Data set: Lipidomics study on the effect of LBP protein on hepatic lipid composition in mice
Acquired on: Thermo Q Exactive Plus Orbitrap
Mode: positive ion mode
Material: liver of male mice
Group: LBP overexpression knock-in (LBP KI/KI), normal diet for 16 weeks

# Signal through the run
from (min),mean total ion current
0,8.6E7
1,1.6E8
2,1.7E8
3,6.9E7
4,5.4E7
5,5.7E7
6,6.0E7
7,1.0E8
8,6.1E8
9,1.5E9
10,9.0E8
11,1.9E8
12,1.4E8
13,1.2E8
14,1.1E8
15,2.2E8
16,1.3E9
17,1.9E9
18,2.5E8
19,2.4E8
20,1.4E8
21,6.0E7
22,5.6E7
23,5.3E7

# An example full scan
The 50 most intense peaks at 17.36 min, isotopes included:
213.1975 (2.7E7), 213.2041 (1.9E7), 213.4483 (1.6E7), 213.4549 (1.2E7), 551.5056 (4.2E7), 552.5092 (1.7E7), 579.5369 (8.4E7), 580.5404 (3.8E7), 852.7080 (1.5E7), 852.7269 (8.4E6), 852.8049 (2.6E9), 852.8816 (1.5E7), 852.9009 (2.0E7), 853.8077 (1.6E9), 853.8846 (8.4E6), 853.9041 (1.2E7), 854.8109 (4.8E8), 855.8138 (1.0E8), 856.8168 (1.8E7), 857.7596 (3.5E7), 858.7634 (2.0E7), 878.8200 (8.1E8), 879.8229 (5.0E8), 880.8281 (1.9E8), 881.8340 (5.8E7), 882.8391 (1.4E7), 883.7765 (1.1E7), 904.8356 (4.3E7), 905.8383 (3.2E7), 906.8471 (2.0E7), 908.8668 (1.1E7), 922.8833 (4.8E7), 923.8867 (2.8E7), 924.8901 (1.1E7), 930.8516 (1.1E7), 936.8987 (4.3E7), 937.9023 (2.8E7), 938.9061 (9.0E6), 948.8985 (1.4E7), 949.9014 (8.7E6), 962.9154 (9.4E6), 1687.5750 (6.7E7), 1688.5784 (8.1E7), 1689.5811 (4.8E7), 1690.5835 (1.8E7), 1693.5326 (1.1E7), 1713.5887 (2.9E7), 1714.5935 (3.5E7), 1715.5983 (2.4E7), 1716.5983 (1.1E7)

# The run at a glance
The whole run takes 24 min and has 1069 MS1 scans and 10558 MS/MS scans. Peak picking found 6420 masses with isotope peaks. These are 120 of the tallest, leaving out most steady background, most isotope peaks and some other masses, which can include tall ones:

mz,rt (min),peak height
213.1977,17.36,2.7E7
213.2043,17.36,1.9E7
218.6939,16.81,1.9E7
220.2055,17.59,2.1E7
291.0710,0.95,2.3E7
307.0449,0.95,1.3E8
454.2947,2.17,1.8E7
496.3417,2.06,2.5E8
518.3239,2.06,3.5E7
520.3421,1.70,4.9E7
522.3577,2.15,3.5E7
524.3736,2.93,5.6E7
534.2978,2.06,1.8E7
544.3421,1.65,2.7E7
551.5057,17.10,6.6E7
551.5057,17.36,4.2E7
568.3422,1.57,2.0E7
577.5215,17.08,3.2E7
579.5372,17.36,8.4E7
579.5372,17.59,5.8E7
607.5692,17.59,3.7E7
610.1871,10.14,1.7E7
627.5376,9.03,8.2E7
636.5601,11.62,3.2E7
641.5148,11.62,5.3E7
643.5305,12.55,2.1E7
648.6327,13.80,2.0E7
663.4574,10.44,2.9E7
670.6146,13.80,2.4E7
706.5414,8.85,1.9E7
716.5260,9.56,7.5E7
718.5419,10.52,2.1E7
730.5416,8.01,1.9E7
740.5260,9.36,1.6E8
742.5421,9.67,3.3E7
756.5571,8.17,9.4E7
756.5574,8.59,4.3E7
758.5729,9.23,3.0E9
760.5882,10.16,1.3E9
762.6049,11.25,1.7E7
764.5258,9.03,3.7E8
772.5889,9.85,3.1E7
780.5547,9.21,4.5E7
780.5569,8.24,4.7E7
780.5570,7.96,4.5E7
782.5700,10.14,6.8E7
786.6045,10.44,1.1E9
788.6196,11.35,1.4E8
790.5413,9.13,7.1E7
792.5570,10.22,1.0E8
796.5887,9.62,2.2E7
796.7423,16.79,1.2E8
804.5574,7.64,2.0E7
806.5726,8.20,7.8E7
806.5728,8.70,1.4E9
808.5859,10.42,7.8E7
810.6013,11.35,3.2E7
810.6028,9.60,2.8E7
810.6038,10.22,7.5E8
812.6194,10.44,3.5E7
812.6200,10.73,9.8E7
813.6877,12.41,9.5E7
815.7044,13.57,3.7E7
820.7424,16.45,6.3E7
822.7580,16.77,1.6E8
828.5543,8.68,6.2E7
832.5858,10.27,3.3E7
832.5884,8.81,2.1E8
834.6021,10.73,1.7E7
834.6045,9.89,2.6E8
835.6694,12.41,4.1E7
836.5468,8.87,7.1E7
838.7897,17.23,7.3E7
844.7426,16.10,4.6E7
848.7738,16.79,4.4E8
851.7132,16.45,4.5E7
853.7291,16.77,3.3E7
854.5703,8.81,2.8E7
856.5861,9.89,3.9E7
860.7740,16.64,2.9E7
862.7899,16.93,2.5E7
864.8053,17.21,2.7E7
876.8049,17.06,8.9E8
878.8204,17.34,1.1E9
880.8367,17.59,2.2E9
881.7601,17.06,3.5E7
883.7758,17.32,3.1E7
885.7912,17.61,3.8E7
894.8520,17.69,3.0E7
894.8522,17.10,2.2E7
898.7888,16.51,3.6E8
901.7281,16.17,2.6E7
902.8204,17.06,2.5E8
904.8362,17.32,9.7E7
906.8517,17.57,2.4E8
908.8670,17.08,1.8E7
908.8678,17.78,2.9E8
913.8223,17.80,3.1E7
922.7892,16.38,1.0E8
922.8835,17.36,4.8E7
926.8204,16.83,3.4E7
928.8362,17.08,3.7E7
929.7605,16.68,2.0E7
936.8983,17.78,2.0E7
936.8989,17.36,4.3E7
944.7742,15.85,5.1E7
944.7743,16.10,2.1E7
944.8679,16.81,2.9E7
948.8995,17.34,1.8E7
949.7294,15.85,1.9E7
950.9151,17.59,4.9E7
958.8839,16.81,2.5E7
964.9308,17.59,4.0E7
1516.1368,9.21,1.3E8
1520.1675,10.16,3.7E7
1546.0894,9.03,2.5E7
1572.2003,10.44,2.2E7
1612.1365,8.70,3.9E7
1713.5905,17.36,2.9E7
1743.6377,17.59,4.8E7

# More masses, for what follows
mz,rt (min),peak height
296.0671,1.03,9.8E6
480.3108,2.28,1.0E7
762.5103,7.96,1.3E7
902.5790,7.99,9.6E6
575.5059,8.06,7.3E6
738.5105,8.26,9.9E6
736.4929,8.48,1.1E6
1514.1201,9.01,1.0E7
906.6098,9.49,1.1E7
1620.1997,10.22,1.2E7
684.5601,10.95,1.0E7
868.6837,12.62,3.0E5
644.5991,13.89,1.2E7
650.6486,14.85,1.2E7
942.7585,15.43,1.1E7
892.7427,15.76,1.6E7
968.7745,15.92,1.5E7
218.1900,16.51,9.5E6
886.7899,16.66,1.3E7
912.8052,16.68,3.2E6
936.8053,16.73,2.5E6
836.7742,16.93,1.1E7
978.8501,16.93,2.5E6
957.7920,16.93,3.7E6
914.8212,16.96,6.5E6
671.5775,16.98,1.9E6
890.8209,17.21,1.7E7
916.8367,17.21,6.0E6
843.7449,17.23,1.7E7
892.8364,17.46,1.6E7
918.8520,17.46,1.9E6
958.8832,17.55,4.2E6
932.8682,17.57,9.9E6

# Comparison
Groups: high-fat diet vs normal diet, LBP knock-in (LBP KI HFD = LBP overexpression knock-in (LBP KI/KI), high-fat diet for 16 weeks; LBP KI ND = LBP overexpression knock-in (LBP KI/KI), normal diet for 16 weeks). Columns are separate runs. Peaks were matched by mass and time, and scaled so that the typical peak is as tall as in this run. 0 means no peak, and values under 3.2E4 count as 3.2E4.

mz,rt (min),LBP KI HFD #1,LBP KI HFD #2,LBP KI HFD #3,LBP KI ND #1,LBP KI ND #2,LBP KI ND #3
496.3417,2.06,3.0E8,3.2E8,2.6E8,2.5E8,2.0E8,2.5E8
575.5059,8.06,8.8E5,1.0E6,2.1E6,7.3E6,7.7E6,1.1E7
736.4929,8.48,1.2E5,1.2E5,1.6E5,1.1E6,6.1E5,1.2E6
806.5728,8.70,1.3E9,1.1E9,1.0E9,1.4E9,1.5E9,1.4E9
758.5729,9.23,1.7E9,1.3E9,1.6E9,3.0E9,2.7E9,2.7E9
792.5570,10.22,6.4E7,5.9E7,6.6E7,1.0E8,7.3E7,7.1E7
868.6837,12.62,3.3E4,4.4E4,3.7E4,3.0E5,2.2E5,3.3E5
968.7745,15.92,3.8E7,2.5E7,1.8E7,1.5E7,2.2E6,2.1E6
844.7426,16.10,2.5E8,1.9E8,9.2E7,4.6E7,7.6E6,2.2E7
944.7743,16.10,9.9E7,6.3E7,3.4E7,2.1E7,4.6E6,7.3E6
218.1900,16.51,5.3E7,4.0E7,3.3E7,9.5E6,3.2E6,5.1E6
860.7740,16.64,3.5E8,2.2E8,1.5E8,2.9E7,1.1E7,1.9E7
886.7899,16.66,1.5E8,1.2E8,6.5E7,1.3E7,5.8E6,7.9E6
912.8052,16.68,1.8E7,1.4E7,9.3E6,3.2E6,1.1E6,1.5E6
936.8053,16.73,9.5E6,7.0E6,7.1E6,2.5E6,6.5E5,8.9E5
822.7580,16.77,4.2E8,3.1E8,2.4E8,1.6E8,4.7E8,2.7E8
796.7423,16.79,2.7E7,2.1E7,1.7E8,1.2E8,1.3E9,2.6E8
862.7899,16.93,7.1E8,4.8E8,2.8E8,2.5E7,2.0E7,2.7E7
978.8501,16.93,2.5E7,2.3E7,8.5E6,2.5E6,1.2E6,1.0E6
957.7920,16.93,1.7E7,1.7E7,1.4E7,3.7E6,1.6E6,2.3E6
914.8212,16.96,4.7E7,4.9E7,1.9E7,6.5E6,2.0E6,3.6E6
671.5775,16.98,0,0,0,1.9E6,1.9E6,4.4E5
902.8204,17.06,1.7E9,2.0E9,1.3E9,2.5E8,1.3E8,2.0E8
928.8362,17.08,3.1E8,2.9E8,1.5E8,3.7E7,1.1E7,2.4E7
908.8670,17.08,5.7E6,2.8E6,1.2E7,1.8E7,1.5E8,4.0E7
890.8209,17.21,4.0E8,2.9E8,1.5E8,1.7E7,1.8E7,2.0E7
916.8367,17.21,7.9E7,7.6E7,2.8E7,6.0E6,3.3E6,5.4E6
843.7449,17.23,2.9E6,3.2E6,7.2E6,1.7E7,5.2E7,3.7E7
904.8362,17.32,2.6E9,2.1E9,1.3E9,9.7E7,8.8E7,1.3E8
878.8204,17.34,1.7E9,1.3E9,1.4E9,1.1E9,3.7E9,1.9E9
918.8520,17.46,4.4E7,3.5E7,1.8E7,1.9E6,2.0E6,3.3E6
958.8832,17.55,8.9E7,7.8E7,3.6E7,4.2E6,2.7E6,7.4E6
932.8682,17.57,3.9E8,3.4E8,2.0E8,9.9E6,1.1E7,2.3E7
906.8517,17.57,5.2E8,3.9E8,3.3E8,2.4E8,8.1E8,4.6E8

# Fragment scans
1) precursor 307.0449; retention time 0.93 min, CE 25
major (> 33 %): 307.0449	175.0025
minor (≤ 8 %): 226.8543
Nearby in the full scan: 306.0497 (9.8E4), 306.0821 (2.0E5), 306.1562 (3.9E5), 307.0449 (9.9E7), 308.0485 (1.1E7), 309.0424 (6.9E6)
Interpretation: [M+K]+ of C10H12N4O5, probably Inosine, O=c1nc[nH]c2c1ncn2C1OC(CO)C(O)C1O. Confidence 0.81. Likely class: Purine nucleosides. Another ion of the same compound would help confirm this.

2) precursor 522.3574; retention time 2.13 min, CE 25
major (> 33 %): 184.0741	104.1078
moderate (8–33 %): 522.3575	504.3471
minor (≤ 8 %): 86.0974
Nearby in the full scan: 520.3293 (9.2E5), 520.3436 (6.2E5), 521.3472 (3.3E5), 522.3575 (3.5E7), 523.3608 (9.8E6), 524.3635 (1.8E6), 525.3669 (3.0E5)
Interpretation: Level 3: LPC 18:1 | C26H52NO7P | [M+H]+.
Peak assignments: 86.0974 C5H12N+; 104.1078 C5H14NO+; 184.0741 C5H15NO4P+; 522.3575 precursor

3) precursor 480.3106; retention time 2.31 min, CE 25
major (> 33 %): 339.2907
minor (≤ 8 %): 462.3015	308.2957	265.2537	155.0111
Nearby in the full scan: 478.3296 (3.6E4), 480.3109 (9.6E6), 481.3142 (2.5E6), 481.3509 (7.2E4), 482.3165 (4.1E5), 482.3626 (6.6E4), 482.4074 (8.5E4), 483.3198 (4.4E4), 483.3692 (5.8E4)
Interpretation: lysophosphatidylethanolamine; LPE 18:1; C23H46NO7P; [M+H]+.
Peak assignments: 155.0111 C3H8O5P+

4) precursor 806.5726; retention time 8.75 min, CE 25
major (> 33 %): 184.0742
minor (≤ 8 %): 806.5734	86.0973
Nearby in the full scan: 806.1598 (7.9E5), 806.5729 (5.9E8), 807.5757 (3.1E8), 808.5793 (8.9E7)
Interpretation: Lipid PC 38:6 (C46H80NO8P, [M+H]+); chains and positions are not fixed. Confidence 0.97.
Peak assignments: 86.0973 C5H12N+; 184.0742 C5H15NO4P+; 806.5734 precursor

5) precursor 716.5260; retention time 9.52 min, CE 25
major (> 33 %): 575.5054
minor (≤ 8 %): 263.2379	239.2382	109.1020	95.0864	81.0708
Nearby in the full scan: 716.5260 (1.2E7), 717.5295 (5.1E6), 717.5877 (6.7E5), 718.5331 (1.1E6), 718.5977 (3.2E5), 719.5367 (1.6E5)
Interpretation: Level 3: PE 34:2 | C39H74NO8P | [M+H]+.
Peak assignments: 81.0708 C6H9+; 95.0864 C7H11+

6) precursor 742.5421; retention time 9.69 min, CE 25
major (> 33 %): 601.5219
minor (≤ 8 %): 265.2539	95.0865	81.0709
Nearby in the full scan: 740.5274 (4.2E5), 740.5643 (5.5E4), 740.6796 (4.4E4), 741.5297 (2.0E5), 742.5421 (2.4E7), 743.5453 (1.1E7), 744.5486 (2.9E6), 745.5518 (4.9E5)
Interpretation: phosphatidylethanolamine; PE 36:3; C41H76NO8P; [M+H]+. Sum composition; the individual chains are not resolved.
Peak assignments: 81.0709 C6H9+; 95.0865 C7H11+; 601.5219 C39H69O4+ (C2H8NO4P lost)

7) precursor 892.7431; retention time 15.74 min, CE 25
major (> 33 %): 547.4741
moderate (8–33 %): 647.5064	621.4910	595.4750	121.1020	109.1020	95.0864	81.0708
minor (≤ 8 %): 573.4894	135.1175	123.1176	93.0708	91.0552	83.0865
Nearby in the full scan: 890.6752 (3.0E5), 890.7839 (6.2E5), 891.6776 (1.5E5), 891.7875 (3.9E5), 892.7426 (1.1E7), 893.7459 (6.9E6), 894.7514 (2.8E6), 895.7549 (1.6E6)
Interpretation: [M+NH4]+ of TG 54:8, C57H94O6 (rule-based lipid annotation).
Peak assignments: 81.0708 C6H9+; 83.0865 C6H11+; 91.0552 C7H7+; 93.0708 C7H9+; 95.0864 C7H11+; 109.1020 C8H13+; 121.1020 C9H13+; 123.1176 C9H15+; 135.1175 C10H15+; 595.4750 C39H63O4+; 621.4910 C41H65O4+

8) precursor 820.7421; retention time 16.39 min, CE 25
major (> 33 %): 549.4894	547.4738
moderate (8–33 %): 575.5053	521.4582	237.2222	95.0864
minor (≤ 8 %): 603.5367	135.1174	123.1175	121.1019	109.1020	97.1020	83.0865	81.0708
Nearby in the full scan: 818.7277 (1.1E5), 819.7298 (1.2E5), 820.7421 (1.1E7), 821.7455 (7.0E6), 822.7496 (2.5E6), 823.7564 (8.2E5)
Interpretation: [M+NH4]+ of TG 48:2, C51H94O6 (rule-based lipid annotation). Only the total of carbons and double bonds is known.
Peak assignments: 81.0708 C6H9+; 83.0865 C6H11+; 95.0864 C7H11+; 97.1020 C7H13+; 109.1020 C8H13+; 121.1019 C9H13+; 123.1175 C9H15+; 135.1174 C10H15+

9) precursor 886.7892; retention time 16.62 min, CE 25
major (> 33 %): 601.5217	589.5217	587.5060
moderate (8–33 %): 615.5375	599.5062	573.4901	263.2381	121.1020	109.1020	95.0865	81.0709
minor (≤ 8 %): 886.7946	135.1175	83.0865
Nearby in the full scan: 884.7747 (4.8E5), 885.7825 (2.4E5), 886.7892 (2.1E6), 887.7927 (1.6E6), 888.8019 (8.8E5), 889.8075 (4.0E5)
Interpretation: Level 3: TG 53:4 | C56H100O6 | [M+NH4]+.
Peak assignments: 81.0709 C6H9+; 83.0865 C6H11+; 95.0865 C7H11+; 109.1020 C8H13+; 121.1020 C9H13+; 135.1175 C10H15+; 599.5062 C39H67O4+; 886.7946 precursor

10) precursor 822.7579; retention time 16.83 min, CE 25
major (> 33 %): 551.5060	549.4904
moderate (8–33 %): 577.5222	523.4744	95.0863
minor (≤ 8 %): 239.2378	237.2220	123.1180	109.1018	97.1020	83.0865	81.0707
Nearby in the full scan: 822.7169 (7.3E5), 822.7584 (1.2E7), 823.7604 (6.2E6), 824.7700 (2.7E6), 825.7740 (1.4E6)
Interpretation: Level 3: TG 48:1 | C51H96O6 | [M+NH4]+.
Peak assignments: 81.0707 C6H9+; 83.0865 C6H11+; 95.0863 C7H11+; 109.1018 C8H13+; 549.4904 C35H65O4+; 551.5060 C35H67O4+; 577.5222 C37H69O4+

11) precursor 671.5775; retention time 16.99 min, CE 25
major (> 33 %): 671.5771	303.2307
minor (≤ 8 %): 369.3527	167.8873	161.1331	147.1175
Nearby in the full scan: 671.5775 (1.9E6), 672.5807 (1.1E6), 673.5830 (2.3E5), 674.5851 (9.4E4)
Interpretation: A weak lead: CE 18:2, C45H76O2, [M+Na]+.

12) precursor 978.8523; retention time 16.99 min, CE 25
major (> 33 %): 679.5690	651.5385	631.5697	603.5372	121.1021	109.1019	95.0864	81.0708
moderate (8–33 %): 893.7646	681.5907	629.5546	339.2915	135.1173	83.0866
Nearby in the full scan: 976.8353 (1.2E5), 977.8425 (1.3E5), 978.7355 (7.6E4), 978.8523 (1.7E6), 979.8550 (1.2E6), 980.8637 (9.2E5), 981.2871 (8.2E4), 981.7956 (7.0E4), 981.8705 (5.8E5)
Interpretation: [M+NH4]+ of TG 60:7, C63H108O6 (rule-based lipid annotation).
Peak assignments: 81.0708 C6H9+; 83.0866 C6H11+; 95.0864 C7H11+; 109.1019 C8H13+; 121.1021 C9H13+; 135.1173 C10H15+; 339.2915 C21H39O3+; 629.5546 C41H73O4+; 631.5697 C41H75O4+; 651.5385 C43H71O4+; 893.7646 C58H101O6+ (C5H11N lost)

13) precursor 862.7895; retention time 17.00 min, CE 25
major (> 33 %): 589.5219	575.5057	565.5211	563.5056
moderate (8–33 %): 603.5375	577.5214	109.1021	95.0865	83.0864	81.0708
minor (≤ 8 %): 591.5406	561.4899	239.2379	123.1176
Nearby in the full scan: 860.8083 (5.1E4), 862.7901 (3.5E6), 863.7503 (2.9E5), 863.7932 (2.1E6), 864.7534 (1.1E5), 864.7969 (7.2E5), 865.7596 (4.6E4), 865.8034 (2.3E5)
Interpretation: Lipid: TG 51:2 (C54H100O6, [M+NH4]+). Only the total of carbons and double bonds is known.
Peak assignments: 81.0708 C6H9+; 83.0864 C6H11+; 95.0865 C7H11+; 109.1021 C8H13+; 123.1176 C9H15+; 589.5219 C38H69O4+; 591.5406 C38H71O4+; 603.5375 C39H71O4+

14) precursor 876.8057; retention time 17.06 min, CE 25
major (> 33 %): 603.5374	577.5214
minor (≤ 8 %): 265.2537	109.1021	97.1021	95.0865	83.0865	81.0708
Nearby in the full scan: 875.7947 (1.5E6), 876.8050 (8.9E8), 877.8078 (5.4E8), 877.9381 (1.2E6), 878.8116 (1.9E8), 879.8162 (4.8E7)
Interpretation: [M+NH4]+ of TG 52:2, C55H102O6 (rule-based lipid annotation). Only the total of carbons and double bonds is known.
Peak assignments: 95.0865 C7H11+; 109.1021 C8H13+

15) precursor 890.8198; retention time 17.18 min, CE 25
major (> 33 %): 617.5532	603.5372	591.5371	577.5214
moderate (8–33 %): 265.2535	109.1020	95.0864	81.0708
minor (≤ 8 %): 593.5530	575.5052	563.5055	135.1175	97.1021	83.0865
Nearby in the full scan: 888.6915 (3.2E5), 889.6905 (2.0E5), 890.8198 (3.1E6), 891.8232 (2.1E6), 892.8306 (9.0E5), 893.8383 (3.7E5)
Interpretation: Lipid: TG 53:2 (C56H104O6, [M+NH4]+). Sum composition; the individual chains are not resolved.
Peak assignments: 81.0708 C6H9+; 83.0865 C6H11+; 95.0864 C7H11+; 97.1021 C7H13+; 109.1020 C8H13+; 135.1175 C10H15+

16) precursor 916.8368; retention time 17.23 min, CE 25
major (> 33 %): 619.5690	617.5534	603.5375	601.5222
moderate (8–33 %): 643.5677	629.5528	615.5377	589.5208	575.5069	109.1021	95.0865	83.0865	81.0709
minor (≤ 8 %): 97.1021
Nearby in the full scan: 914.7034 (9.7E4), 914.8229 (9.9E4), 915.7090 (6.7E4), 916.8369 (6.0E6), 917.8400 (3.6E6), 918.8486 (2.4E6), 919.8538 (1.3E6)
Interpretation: triacylglycerol; TG 55:3; C58H106O6; [M+NH4]+.
Peak assignments: 81.0709 C6H9+; 83.0865 C6H11+; 95.0865 C7H11+; 97.1021 C7H13+; 109.1021 C8H13+; 575.5069 C37H67O4+; 601.5222 C39H69O4+; 615.5377 C40H71O4+; 617.5534 C40H73O4+; 619.5690 C40H75O4+

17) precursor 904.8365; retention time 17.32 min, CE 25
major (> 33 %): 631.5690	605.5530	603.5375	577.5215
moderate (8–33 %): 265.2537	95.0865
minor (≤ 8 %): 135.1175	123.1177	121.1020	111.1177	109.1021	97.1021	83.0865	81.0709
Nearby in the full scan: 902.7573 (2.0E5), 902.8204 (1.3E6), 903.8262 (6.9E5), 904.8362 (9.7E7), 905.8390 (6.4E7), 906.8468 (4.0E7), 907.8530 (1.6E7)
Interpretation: [M+NH4]+ of TG 54:2, C57H106O6 (rule-based lipid annotation).
Peak assignments: 81.0709 C6H9+; 83.0865 C6H11+; 95.0865 C7H11+; 97.1021 C7H13+; 109.1021 C8H13+; 135.1175 C10H15+; 603.5375 C39H71O4+; 631.5690 C41H75O4+

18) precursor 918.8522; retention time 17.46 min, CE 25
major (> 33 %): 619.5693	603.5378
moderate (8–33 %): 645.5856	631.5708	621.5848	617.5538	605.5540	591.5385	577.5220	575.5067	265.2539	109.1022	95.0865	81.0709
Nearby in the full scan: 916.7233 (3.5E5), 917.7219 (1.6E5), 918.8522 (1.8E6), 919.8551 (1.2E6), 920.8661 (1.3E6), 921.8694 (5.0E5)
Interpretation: Lipid: TG 55:2 (C58H108O6, [M+NH4]+).
Peak assignments: 81.0709 C6H9+; 95.0865 C7H11+; 109.1022 C8H13+; 265.2539 C18H33O+; 575.5067 C37H67O4+; 577.5220 C37H69O4+; 591.5385 C38H71O4+; 603.5378 C39H71O4+; 605.5540 C39H73O4+; 617.5538 C40H73O4+; 619.5693 C40H75O4+; 621.5848 C40H77O4+; 631.5708 C41H75O4+; 645.5856 C42H77O4+

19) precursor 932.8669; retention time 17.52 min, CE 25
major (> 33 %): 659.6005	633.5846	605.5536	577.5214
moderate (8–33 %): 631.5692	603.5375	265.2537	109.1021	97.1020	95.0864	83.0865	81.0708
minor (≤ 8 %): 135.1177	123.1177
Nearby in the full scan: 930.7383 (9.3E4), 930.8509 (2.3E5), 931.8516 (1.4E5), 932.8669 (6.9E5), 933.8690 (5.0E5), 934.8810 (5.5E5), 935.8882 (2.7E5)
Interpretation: Lipid: TG 56:2 (C59H110O6, [M+NH4]+).
Peak assignments: 81.0708 C6H9+; 83.0865 C6H11+; 95.0864 C7H11+; 97.1020 C7H13+; 109.1021 C8H13+; 123.1177 C9H15+; 135.1177 C10H15+; 603.5375 C39H71O4+; 605.5536 C39H73O4+; 631.5692 C41H75O4+; 659.6005 C43H79O4+

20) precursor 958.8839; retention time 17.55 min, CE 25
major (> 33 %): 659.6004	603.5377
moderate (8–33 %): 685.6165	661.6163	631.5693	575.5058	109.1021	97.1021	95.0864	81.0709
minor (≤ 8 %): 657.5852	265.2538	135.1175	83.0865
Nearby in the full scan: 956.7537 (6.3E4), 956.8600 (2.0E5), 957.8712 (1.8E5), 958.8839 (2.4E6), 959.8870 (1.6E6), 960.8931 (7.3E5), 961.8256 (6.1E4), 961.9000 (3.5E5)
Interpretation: Level 3: TG 58:3 | C61H112O6 | [M+NH4]+. Only the total of carbons and double bonds is known.
Peak assignments: 81.0709 C6H9+; 83.0865 C6H11+; 95.0864 C7H11+; 97.1021 C7H13+; 109.1021 C8H13+; 135.1175 C10H15+; 265.2538 C18H33O+; 603.5377 C39H71O4+; 631.5693 C41H75O4+; 657.5852 C43H77O4+; 659.6004 C43H79O4+; 661.6163 C43H81O4+; 685.6165 C45H81O4+

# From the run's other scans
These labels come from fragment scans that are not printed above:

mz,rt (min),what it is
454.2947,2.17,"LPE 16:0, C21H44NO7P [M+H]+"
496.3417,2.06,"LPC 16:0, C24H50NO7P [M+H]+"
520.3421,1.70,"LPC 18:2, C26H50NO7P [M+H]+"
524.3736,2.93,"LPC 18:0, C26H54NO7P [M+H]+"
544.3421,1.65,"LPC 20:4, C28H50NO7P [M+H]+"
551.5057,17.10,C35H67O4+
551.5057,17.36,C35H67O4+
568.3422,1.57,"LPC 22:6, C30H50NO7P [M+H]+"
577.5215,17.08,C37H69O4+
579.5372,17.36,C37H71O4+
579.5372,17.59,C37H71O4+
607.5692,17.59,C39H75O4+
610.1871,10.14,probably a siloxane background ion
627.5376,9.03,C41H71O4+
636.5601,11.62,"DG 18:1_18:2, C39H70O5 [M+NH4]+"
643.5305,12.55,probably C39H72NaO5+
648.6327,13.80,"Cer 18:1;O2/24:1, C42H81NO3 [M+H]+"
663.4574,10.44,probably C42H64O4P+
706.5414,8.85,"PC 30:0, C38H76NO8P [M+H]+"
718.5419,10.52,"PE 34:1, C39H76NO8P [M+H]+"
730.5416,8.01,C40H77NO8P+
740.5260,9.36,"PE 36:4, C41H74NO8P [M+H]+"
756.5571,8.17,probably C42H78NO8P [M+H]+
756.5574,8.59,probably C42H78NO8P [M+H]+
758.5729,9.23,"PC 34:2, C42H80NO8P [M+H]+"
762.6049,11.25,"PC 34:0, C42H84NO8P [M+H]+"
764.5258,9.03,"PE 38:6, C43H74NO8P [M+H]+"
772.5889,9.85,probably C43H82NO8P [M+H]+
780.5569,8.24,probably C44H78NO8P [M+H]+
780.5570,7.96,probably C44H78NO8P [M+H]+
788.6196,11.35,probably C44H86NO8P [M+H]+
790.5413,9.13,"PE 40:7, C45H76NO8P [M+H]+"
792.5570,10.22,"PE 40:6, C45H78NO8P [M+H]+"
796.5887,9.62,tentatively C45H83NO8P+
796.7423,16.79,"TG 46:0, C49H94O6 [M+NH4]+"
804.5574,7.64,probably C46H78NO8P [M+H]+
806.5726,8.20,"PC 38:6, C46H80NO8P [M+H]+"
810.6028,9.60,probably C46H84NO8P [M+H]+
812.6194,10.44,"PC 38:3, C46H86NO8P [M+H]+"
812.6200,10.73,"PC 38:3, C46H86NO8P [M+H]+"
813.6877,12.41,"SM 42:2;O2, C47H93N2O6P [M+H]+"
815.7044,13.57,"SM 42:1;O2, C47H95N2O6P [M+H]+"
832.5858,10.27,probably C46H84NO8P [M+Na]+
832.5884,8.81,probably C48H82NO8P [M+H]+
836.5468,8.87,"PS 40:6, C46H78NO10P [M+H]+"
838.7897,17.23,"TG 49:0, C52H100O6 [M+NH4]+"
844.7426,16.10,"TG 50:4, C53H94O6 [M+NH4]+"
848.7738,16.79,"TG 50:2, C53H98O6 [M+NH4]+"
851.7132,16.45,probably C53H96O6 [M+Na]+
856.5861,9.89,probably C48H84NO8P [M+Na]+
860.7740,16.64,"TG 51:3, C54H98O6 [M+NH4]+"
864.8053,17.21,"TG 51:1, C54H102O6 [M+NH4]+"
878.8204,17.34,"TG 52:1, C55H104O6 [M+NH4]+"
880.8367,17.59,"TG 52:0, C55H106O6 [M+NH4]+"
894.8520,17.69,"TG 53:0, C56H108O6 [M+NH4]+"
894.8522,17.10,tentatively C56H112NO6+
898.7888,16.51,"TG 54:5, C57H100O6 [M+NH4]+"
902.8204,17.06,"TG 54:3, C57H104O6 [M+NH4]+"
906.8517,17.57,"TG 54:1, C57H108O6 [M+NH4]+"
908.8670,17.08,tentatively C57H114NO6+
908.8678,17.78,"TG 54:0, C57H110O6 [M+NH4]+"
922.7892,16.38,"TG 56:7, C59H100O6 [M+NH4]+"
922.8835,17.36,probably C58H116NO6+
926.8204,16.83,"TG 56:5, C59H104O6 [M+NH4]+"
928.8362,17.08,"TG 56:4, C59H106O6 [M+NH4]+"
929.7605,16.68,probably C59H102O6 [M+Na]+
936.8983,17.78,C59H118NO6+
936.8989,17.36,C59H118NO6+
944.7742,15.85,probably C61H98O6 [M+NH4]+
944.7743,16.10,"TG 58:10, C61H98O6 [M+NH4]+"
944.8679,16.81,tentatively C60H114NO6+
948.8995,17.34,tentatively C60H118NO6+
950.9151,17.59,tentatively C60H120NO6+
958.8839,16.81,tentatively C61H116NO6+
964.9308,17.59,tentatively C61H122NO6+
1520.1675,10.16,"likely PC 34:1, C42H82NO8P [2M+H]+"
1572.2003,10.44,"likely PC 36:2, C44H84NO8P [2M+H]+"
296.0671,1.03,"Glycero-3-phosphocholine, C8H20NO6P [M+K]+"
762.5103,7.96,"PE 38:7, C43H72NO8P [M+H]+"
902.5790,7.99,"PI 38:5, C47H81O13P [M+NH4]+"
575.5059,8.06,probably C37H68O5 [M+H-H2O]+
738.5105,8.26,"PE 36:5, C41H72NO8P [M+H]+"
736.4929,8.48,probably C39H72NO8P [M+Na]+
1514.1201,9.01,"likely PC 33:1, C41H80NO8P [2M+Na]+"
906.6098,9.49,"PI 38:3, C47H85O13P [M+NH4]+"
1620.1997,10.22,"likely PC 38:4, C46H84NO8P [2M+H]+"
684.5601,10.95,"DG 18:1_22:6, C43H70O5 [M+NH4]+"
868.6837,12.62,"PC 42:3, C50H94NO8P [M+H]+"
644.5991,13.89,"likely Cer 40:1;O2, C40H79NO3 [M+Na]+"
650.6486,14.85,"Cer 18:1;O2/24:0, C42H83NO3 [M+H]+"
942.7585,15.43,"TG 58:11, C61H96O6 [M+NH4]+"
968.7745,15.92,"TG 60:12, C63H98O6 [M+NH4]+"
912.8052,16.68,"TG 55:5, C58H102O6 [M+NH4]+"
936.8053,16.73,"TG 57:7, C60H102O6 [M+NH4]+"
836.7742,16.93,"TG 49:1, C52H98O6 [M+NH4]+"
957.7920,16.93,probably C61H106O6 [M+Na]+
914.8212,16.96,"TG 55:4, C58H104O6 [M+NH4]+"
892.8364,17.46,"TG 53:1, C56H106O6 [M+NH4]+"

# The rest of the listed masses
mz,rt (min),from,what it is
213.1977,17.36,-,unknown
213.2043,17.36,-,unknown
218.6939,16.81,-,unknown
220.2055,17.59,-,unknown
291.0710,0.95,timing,probably [M+Na]+ of the molecule that gives 307.0449 (likely Inosine)
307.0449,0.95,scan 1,"likely Inosine, C10H12N4O5 [M+K]+"
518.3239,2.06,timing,probably [M+Na]+ of the molecule that gives 496.3417 (LPC 16:0)
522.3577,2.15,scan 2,"LPC 18:1, C26H52NO7P [M+H]+"
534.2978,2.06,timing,probably [M+K]+ of the molecule that gives 496.3417 (LPC 16:0)
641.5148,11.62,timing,probably [M+Na]+ of the molecule that gives 636.5601 (DG 18:1_18:2)
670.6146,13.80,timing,probably [M+Na]+ of the molecule that gives 648.6327 (Cer 18:1;O2/24:1)
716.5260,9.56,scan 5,"PE 34:2, C39H74NO8P [M+H]+"
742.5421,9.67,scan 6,"PE 36:3, C41H76NO8P [M+H]+"
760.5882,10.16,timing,probably [M+H]+ of the molecule that gives 1520.1675 (likely PC 34:1)
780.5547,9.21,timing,probably [M+Na]+ of the molecule that gives 758.5729 (PC 34:2)
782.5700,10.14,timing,probably [M+Na]+ of the molecule that gives 1520.1675 (likely PC 34:1)
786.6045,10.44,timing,probably [M+H]+ of the molecule that gives 1572.2003 (likely PC 36:2)
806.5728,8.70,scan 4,"PC 38:6, C46H80NO8P [M+H]+"
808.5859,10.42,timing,probably [M+Na]+ of the molecule that gives 1572.2003 (likely PC 36:2)
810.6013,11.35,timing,probably [M+Na]+ of the molecule that gives 788.6196 (C44H86NO8P)
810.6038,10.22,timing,probably [M+H]+ of the molecule that gives 1620.1997 (likely PC 38:4)
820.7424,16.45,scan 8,"TG 48:2, C51H94O6 [M+NH4]+"
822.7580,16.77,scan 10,"TG 48:1, C51H96O6 [M+NH4]+"
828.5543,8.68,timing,probably [M+Na]+ of the molecule that gives 806.5728 (PC 38:6)
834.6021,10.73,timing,probably [M+Na]+ of the molecule that gives 812.6200 (PC 38:3)
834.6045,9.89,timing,probably [M+H]+ of the molecule that gives 856.5861 (C48H84NO8P)
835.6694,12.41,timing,probably [M+Na]+ of the molecule that gives 813.6877 (SM 42:2;O2)
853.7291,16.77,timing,probably [M+Na]+ of the molecule that gives 848.7738 (TG 50:2)
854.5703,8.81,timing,probably [M+Na]+ of the molecule that gives 832.5884 (C48H82NO8P)
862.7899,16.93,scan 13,"TG 51:2, C54H100O6 [M+NH4]+"
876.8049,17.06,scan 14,"TG 52:2, C55H102O6 [M+NH4]+"
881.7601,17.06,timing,probably [M+Na]+ of the molecule that gives 876.8049 (TG 52:2)
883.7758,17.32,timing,probably [M+Na]+ of the molecule that gives 878.8204 (TG 52:1)
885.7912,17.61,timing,probably [M+Na]+ of the molecule that gives 880.8367 (TG 52:0)
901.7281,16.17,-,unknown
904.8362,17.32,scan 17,"TG 54:2, C57H106O6 [M+NH4]+"
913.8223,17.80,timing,probably [M+Na]+ of the molecule that gives 908.8678 (TG 54:0)
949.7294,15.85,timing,probably [M+Na]+ of the molecule that gives 944.7742 (C61H98O6)
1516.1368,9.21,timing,probably [2M+H]+ of the molecule that gives 758.5729 (PC 34:2)
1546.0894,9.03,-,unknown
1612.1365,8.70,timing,probably [2M+H]+ of the molecule that gives 806.5728 (PC 38:6)
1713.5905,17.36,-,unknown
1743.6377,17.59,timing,probably [2M+NH4]+ of the molecule that gives 880.8367 (TG 52:0)
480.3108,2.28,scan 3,"LPE 18:1, C23H46NO7P [M+H]+"
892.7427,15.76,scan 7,"TG 54:8, C57H94O6 [M+NH4]+"
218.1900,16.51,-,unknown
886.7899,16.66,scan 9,"TG 53:4, C56H100O6 [M+NH4]+"
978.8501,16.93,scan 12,"TG 60:7, C63H108O6 [M+NH4]+"
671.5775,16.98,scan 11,"tentatively CE 18:2, C45H76O2 [M+Na]+"
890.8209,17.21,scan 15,"TG 53:2, C56H104O6 [M+NH4]+"
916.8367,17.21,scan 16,"TG 55:3, C58H106O6 [M+NH4]+"
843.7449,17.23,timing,probably [M+Na]+ of the molecule that gives 838.7897 (TG 49:0)
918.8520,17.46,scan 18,"TG 55:2, C58H108O6 [M+NH4]+"
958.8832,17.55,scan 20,"TG 58:3, C61H112O6 [M+NH4]+"
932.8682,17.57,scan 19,"TG 56:2, C59H110O6 [M+NH4]+"

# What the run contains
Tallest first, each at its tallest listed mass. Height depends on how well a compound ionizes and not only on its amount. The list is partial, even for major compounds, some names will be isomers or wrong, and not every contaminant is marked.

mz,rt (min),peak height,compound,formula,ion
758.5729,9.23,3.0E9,PC 34:2,C42H80NO8P,[M+H]+
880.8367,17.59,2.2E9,TG 52:0,C55H106O6,[M+NH4]+
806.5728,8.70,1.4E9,PC 38:6,C46H80NO8P,[M+H]+
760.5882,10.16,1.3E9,likely PC 34:1,C42H82NO8P,probably [M+H]+
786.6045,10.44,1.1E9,likely PC 36:2,C44H84NO8P,probably [M+H]+
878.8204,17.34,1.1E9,TG 52:1,C55H104O6,[M+NH4]+
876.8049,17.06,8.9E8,TG 52:2,C55H102O6,[M+NH4]+
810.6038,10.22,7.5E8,likely PC 38:4,C46H84NO8P,probably [M+H]+
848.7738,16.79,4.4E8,TG 50:2,C53H98O6,[M+NH4]+
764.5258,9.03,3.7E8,PE 38:6,C43H74NO8P,[M+H]+
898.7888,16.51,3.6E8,TG 54:5,C57H100O6,[M+NH4]+
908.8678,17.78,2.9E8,TG 54:0,C57H110O6,[M+NH4]+
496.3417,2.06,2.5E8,LPC 16:0,C24H50NO7P,[M+H]+
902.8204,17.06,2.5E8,TG 54:3,C57H104O6,[M+NH4]+
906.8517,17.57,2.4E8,TG 54:1,C57H108O6,[M+NH4]+
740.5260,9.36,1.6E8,PE 36:4,C41H74NO8P,[M+H]+
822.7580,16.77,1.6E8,TG 48:1,C51H96O6,[M+NH4]+
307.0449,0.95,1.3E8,likely Inosine,C10H12N4O5,[M+K]+
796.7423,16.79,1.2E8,TG 46:0,C49H94O6,[M+NH4]+
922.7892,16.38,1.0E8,TG 56:7,C59H100O6,[M+NH4]+
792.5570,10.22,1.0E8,PE 40:6,C45H78NO8P,[M+H]+
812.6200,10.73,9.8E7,PC 38:3,C46H86NO8P,[M+H]+
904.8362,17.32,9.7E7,TG 54:2,C57H106O6,[M+NH4]+
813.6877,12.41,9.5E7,SM 42:2;O2,C47H93N2O6P,[M+H]+
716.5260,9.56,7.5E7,PE 34:2,C39H74NO8P,[M+H]+
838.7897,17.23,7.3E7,TG 49:0,C52H100O6,[M+NH4]+
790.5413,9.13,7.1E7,PE 40:7,C45H76NO8P,[M+H]+
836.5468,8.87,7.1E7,PS 40:6,C46H78NO10P,[M+H]+
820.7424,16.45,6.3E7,TG 48:2,C51H94O6,[M+NH4]+
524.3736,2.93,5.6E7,LPC 18:0,C26H54NO7P,[M+H]+
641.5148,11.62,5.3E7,DG 18:1_18:2,C39H70O5,probably [M+Na]+
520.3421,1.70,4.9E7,LPC 18:2,C26H50NO7P,[M+H]+
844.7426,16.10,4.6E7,TG 50:4,C53H94O6,[M+NH4]+
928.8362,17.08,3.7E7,TG 56:4,C59H106O6,[M+NH4]+
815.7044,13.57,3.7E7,SM 42:1;O2,C47H95N2O6P,[M+H]+
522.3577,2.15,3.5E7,LPC 18:1,C26H52NO7P,[M+H]+
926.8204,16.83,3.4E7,TG 56:5,C59H104O6,[M+NH4]+
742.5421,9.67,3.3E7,PE 36:3,C41H76NO8P,[M+H]+
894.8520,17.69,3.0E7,TG 53:0,C56H108O6,[M+NH4]+
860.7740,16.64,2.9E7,TG 51:3,C54H98O6,[M+NH4]+
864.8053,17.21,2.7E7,TG 51:1,C54H102O6,[M+NH4]+
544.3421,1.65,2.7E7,LPC 20:4,C28H50NO7P,[M+H]+
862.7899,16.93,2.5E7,TG 51:2,C54H100O6,[M+NH4]+
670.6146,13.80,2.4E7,Cer 18:1;O2/24:1,C42H81NO3,probably [M+Na]+
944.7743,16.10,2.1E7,TG 58:10,C61H98O6,[M+NH4]+
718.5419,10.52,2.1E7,PE 34:1,C39H76NO8P,[M+H]+
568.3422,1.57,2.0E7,LPC 22:6,C30H50NO7P,[M+H]+
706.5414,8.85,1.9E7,PC 30:0,C38H76NO8P,[M+H]+
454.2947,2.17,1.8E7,LPE 16:0,C21H44NO7P,[M+H]+
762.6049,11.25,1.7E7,PC 34:0,C42H84NO8P,[M+H]+
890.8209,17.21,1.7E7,TG 53:2,C56H104O6,[M+NH4]+
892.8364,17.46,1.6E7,TG 53:1,C56H106O6,[M+NH4]+
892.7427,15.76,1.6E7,TG 54:8,C57H94O6,[M+NH4]+
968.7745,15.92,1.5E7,TG 60:12,C63H98O6,[M+NH4]+
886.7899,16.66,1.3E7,TG 53:4,C56H100O6,[M+NH4]+
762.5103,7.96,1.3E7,PE 38:7,C43H72NO8P,[M+H]+
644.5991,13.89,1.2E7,likely Cer 40:1;O2,C40H79NO3,[M+Na]+
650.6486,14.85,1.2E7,Cer 18:1;O2/24:0,C42H83NO3,[M+H]+
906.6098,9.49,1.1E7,PI 38:3,C47H85O13P,[M+NH4]+
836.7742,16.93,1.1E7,TG 49:1,C52H98O6,[M+NH4]+
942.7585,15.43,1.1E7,TG 58:11,C61H96O6,[M+NH4]+
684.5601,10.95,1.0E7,DG 18:1_22:6,C43H70O5,[M+NH4]+
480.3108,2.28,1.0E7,LPE 18:1,C23H46NO7P,[M+H]+
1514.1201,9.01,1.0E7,likely PC 33:1,C41H80NO8P,[2M+Na]+
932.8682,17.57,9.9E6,TG 56:2,C59H110O6,[M+NH4]+
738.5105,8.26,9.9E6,PE 36:5,C41H72NO8P,[M+H]+
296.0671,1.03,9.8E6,Glycero-3-phosphocholine,C8H20NO6P,[M+K]+
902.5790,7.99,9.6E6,PI 38:5,C47H81O13P,[M+NH4]+

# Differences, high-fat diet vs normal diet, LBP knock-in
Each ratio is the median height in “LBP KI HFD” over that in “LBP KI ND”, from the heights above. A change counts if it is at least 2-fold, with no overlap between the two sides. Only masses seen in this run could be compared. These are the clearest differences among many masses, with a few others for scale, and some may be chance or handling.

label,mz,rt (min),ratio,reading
"TG 56:2, C59H110O6 [M+NH4]+",932.8682,17.57,31,up in LBP KI HFD
"TG 54:2, C57H106O6 [M+NH4]+",904.8362,17.32,22,up in LBP KI HFD
"TG 51:2, C54H100O6 [M+NH4]+",862.7899,16.93,19,up in LBP KI HFD
"TG 60:7, C63H108O6 [M+NH4]+",978.8501,16.93,19,up in LBP KI HFD
"TG 58:3, C61H112O6 [M+NH4]+",958.8832,17.55,19,up in LBP KI HFD
"TG 55:2, C58H108O6 [M+NH4]+",918.8520,17.46,18,up in LBP KI HFD
"TG 53:2, C56H104O6 [M+NH4]+",890.8209,17.21,16,up in LBP KI HFD
"TG 53:4, C56H100O6 [M+NH4]+",886.7899,16.66,15,up in LBP KI HFD
"TG 55:3, C58H106O6 [M+NH4]+",916.8367,17.21,14,up in LBP KI HFD
"TG 55:4, C58H104O6 [M+NH4]+",914.8212,16.96,13,up in LBP KI HFD
"TG 56:4, C59H106O6 [M+NH4]+",928.8362,17.08,12,up in LBP KI HFD
"TG 51:3, C54H98O6 [M+NH4]+",860.7740,16.64,12,up in LBP KI HFD
"TG 60:12, C63H98O6 [M+NH4]+",968.7745,15.92,11,up in LBP KI HFD
"TG 55:5, C58H102O6 [M+NH4]+",912.8052,16.68,9.3,up in LBP KI HFD
"TG 50:4, C53H94O6 [M+NH4]+",844.7426,16.10,8.6,up in LBP KI HFD
"TG 58:10, C61H98O6 [M+NH4]+",944.7743,16.10,8.6,up in LBP KI HFD
"TG 54:3, C57H104O6 [M+NH4]+",902.8204,17.06,8.5,up in LBP KI HFD
"TG 57:7, C60H102O6 [M+NH4]+",936.8053,16.73,8,up in LBP KI HFD
unknown,218.1900,16.51,7.8,up in LBP KI HFD
probably C61H106O6 [M+Na]+,957.7920,16.93,7.4,up in LBP KI HFD
"LPC 16:0, C24H50NO7P [M+H]+",496.3417,2.06,1.2,no clear difference
"TG 48:1, C51H96O6 [M+NH4]+",822.7580,16.77,1.1,no clear difference
"PE 40:6, C45H78NO8P [M+H]+",792.5570,10.22,0.88,no clear difference
"TG 54:1, C57H108O6 [M+NH4]+",906.8517,17.57,0.85,no clear difference
"PC 38:6, C46H80NO8P [M+H]+",806.5728,8.70,0.79,no clear difference
"TG 52:1, C55H104O6 [M+NH4]+",878.8204,17.34,0.74,no clear difference
"PC 34:2, C42H80NO8P [M+H]+",758.5729,9.23,0.59,no clear difference
tentatively C57H114NO6+,908.8670,17.08,0.14,down in LBP KI HFD
probably C37H68O5 [M+H-H2O]+,575.5059,8.06,0.13,down in LBP KI HFD
"PC 42:3, C50H94NO8P [M+H]+",868.6837,12.62,0.12,down in LBP KI HFD
probably C39H72NO8P [M+Na]+,736.4929,8.48,0.11,down in LBP KI HFD
"TG 46:0, C49H94O6 [M+NH4]+",796.7423,16.79,0.1,no clear difference
probably [M+Na]+ of the molecule that gives 838.7897 (TG 49:0),843.7449,17.23,0.086,down in LBP KI HFD
"tentatively CE 18:2, C45H76O2 [M+Na]+",671.5775,16.98,under 0.017,"down in LBP KI HFD, where it was not detected"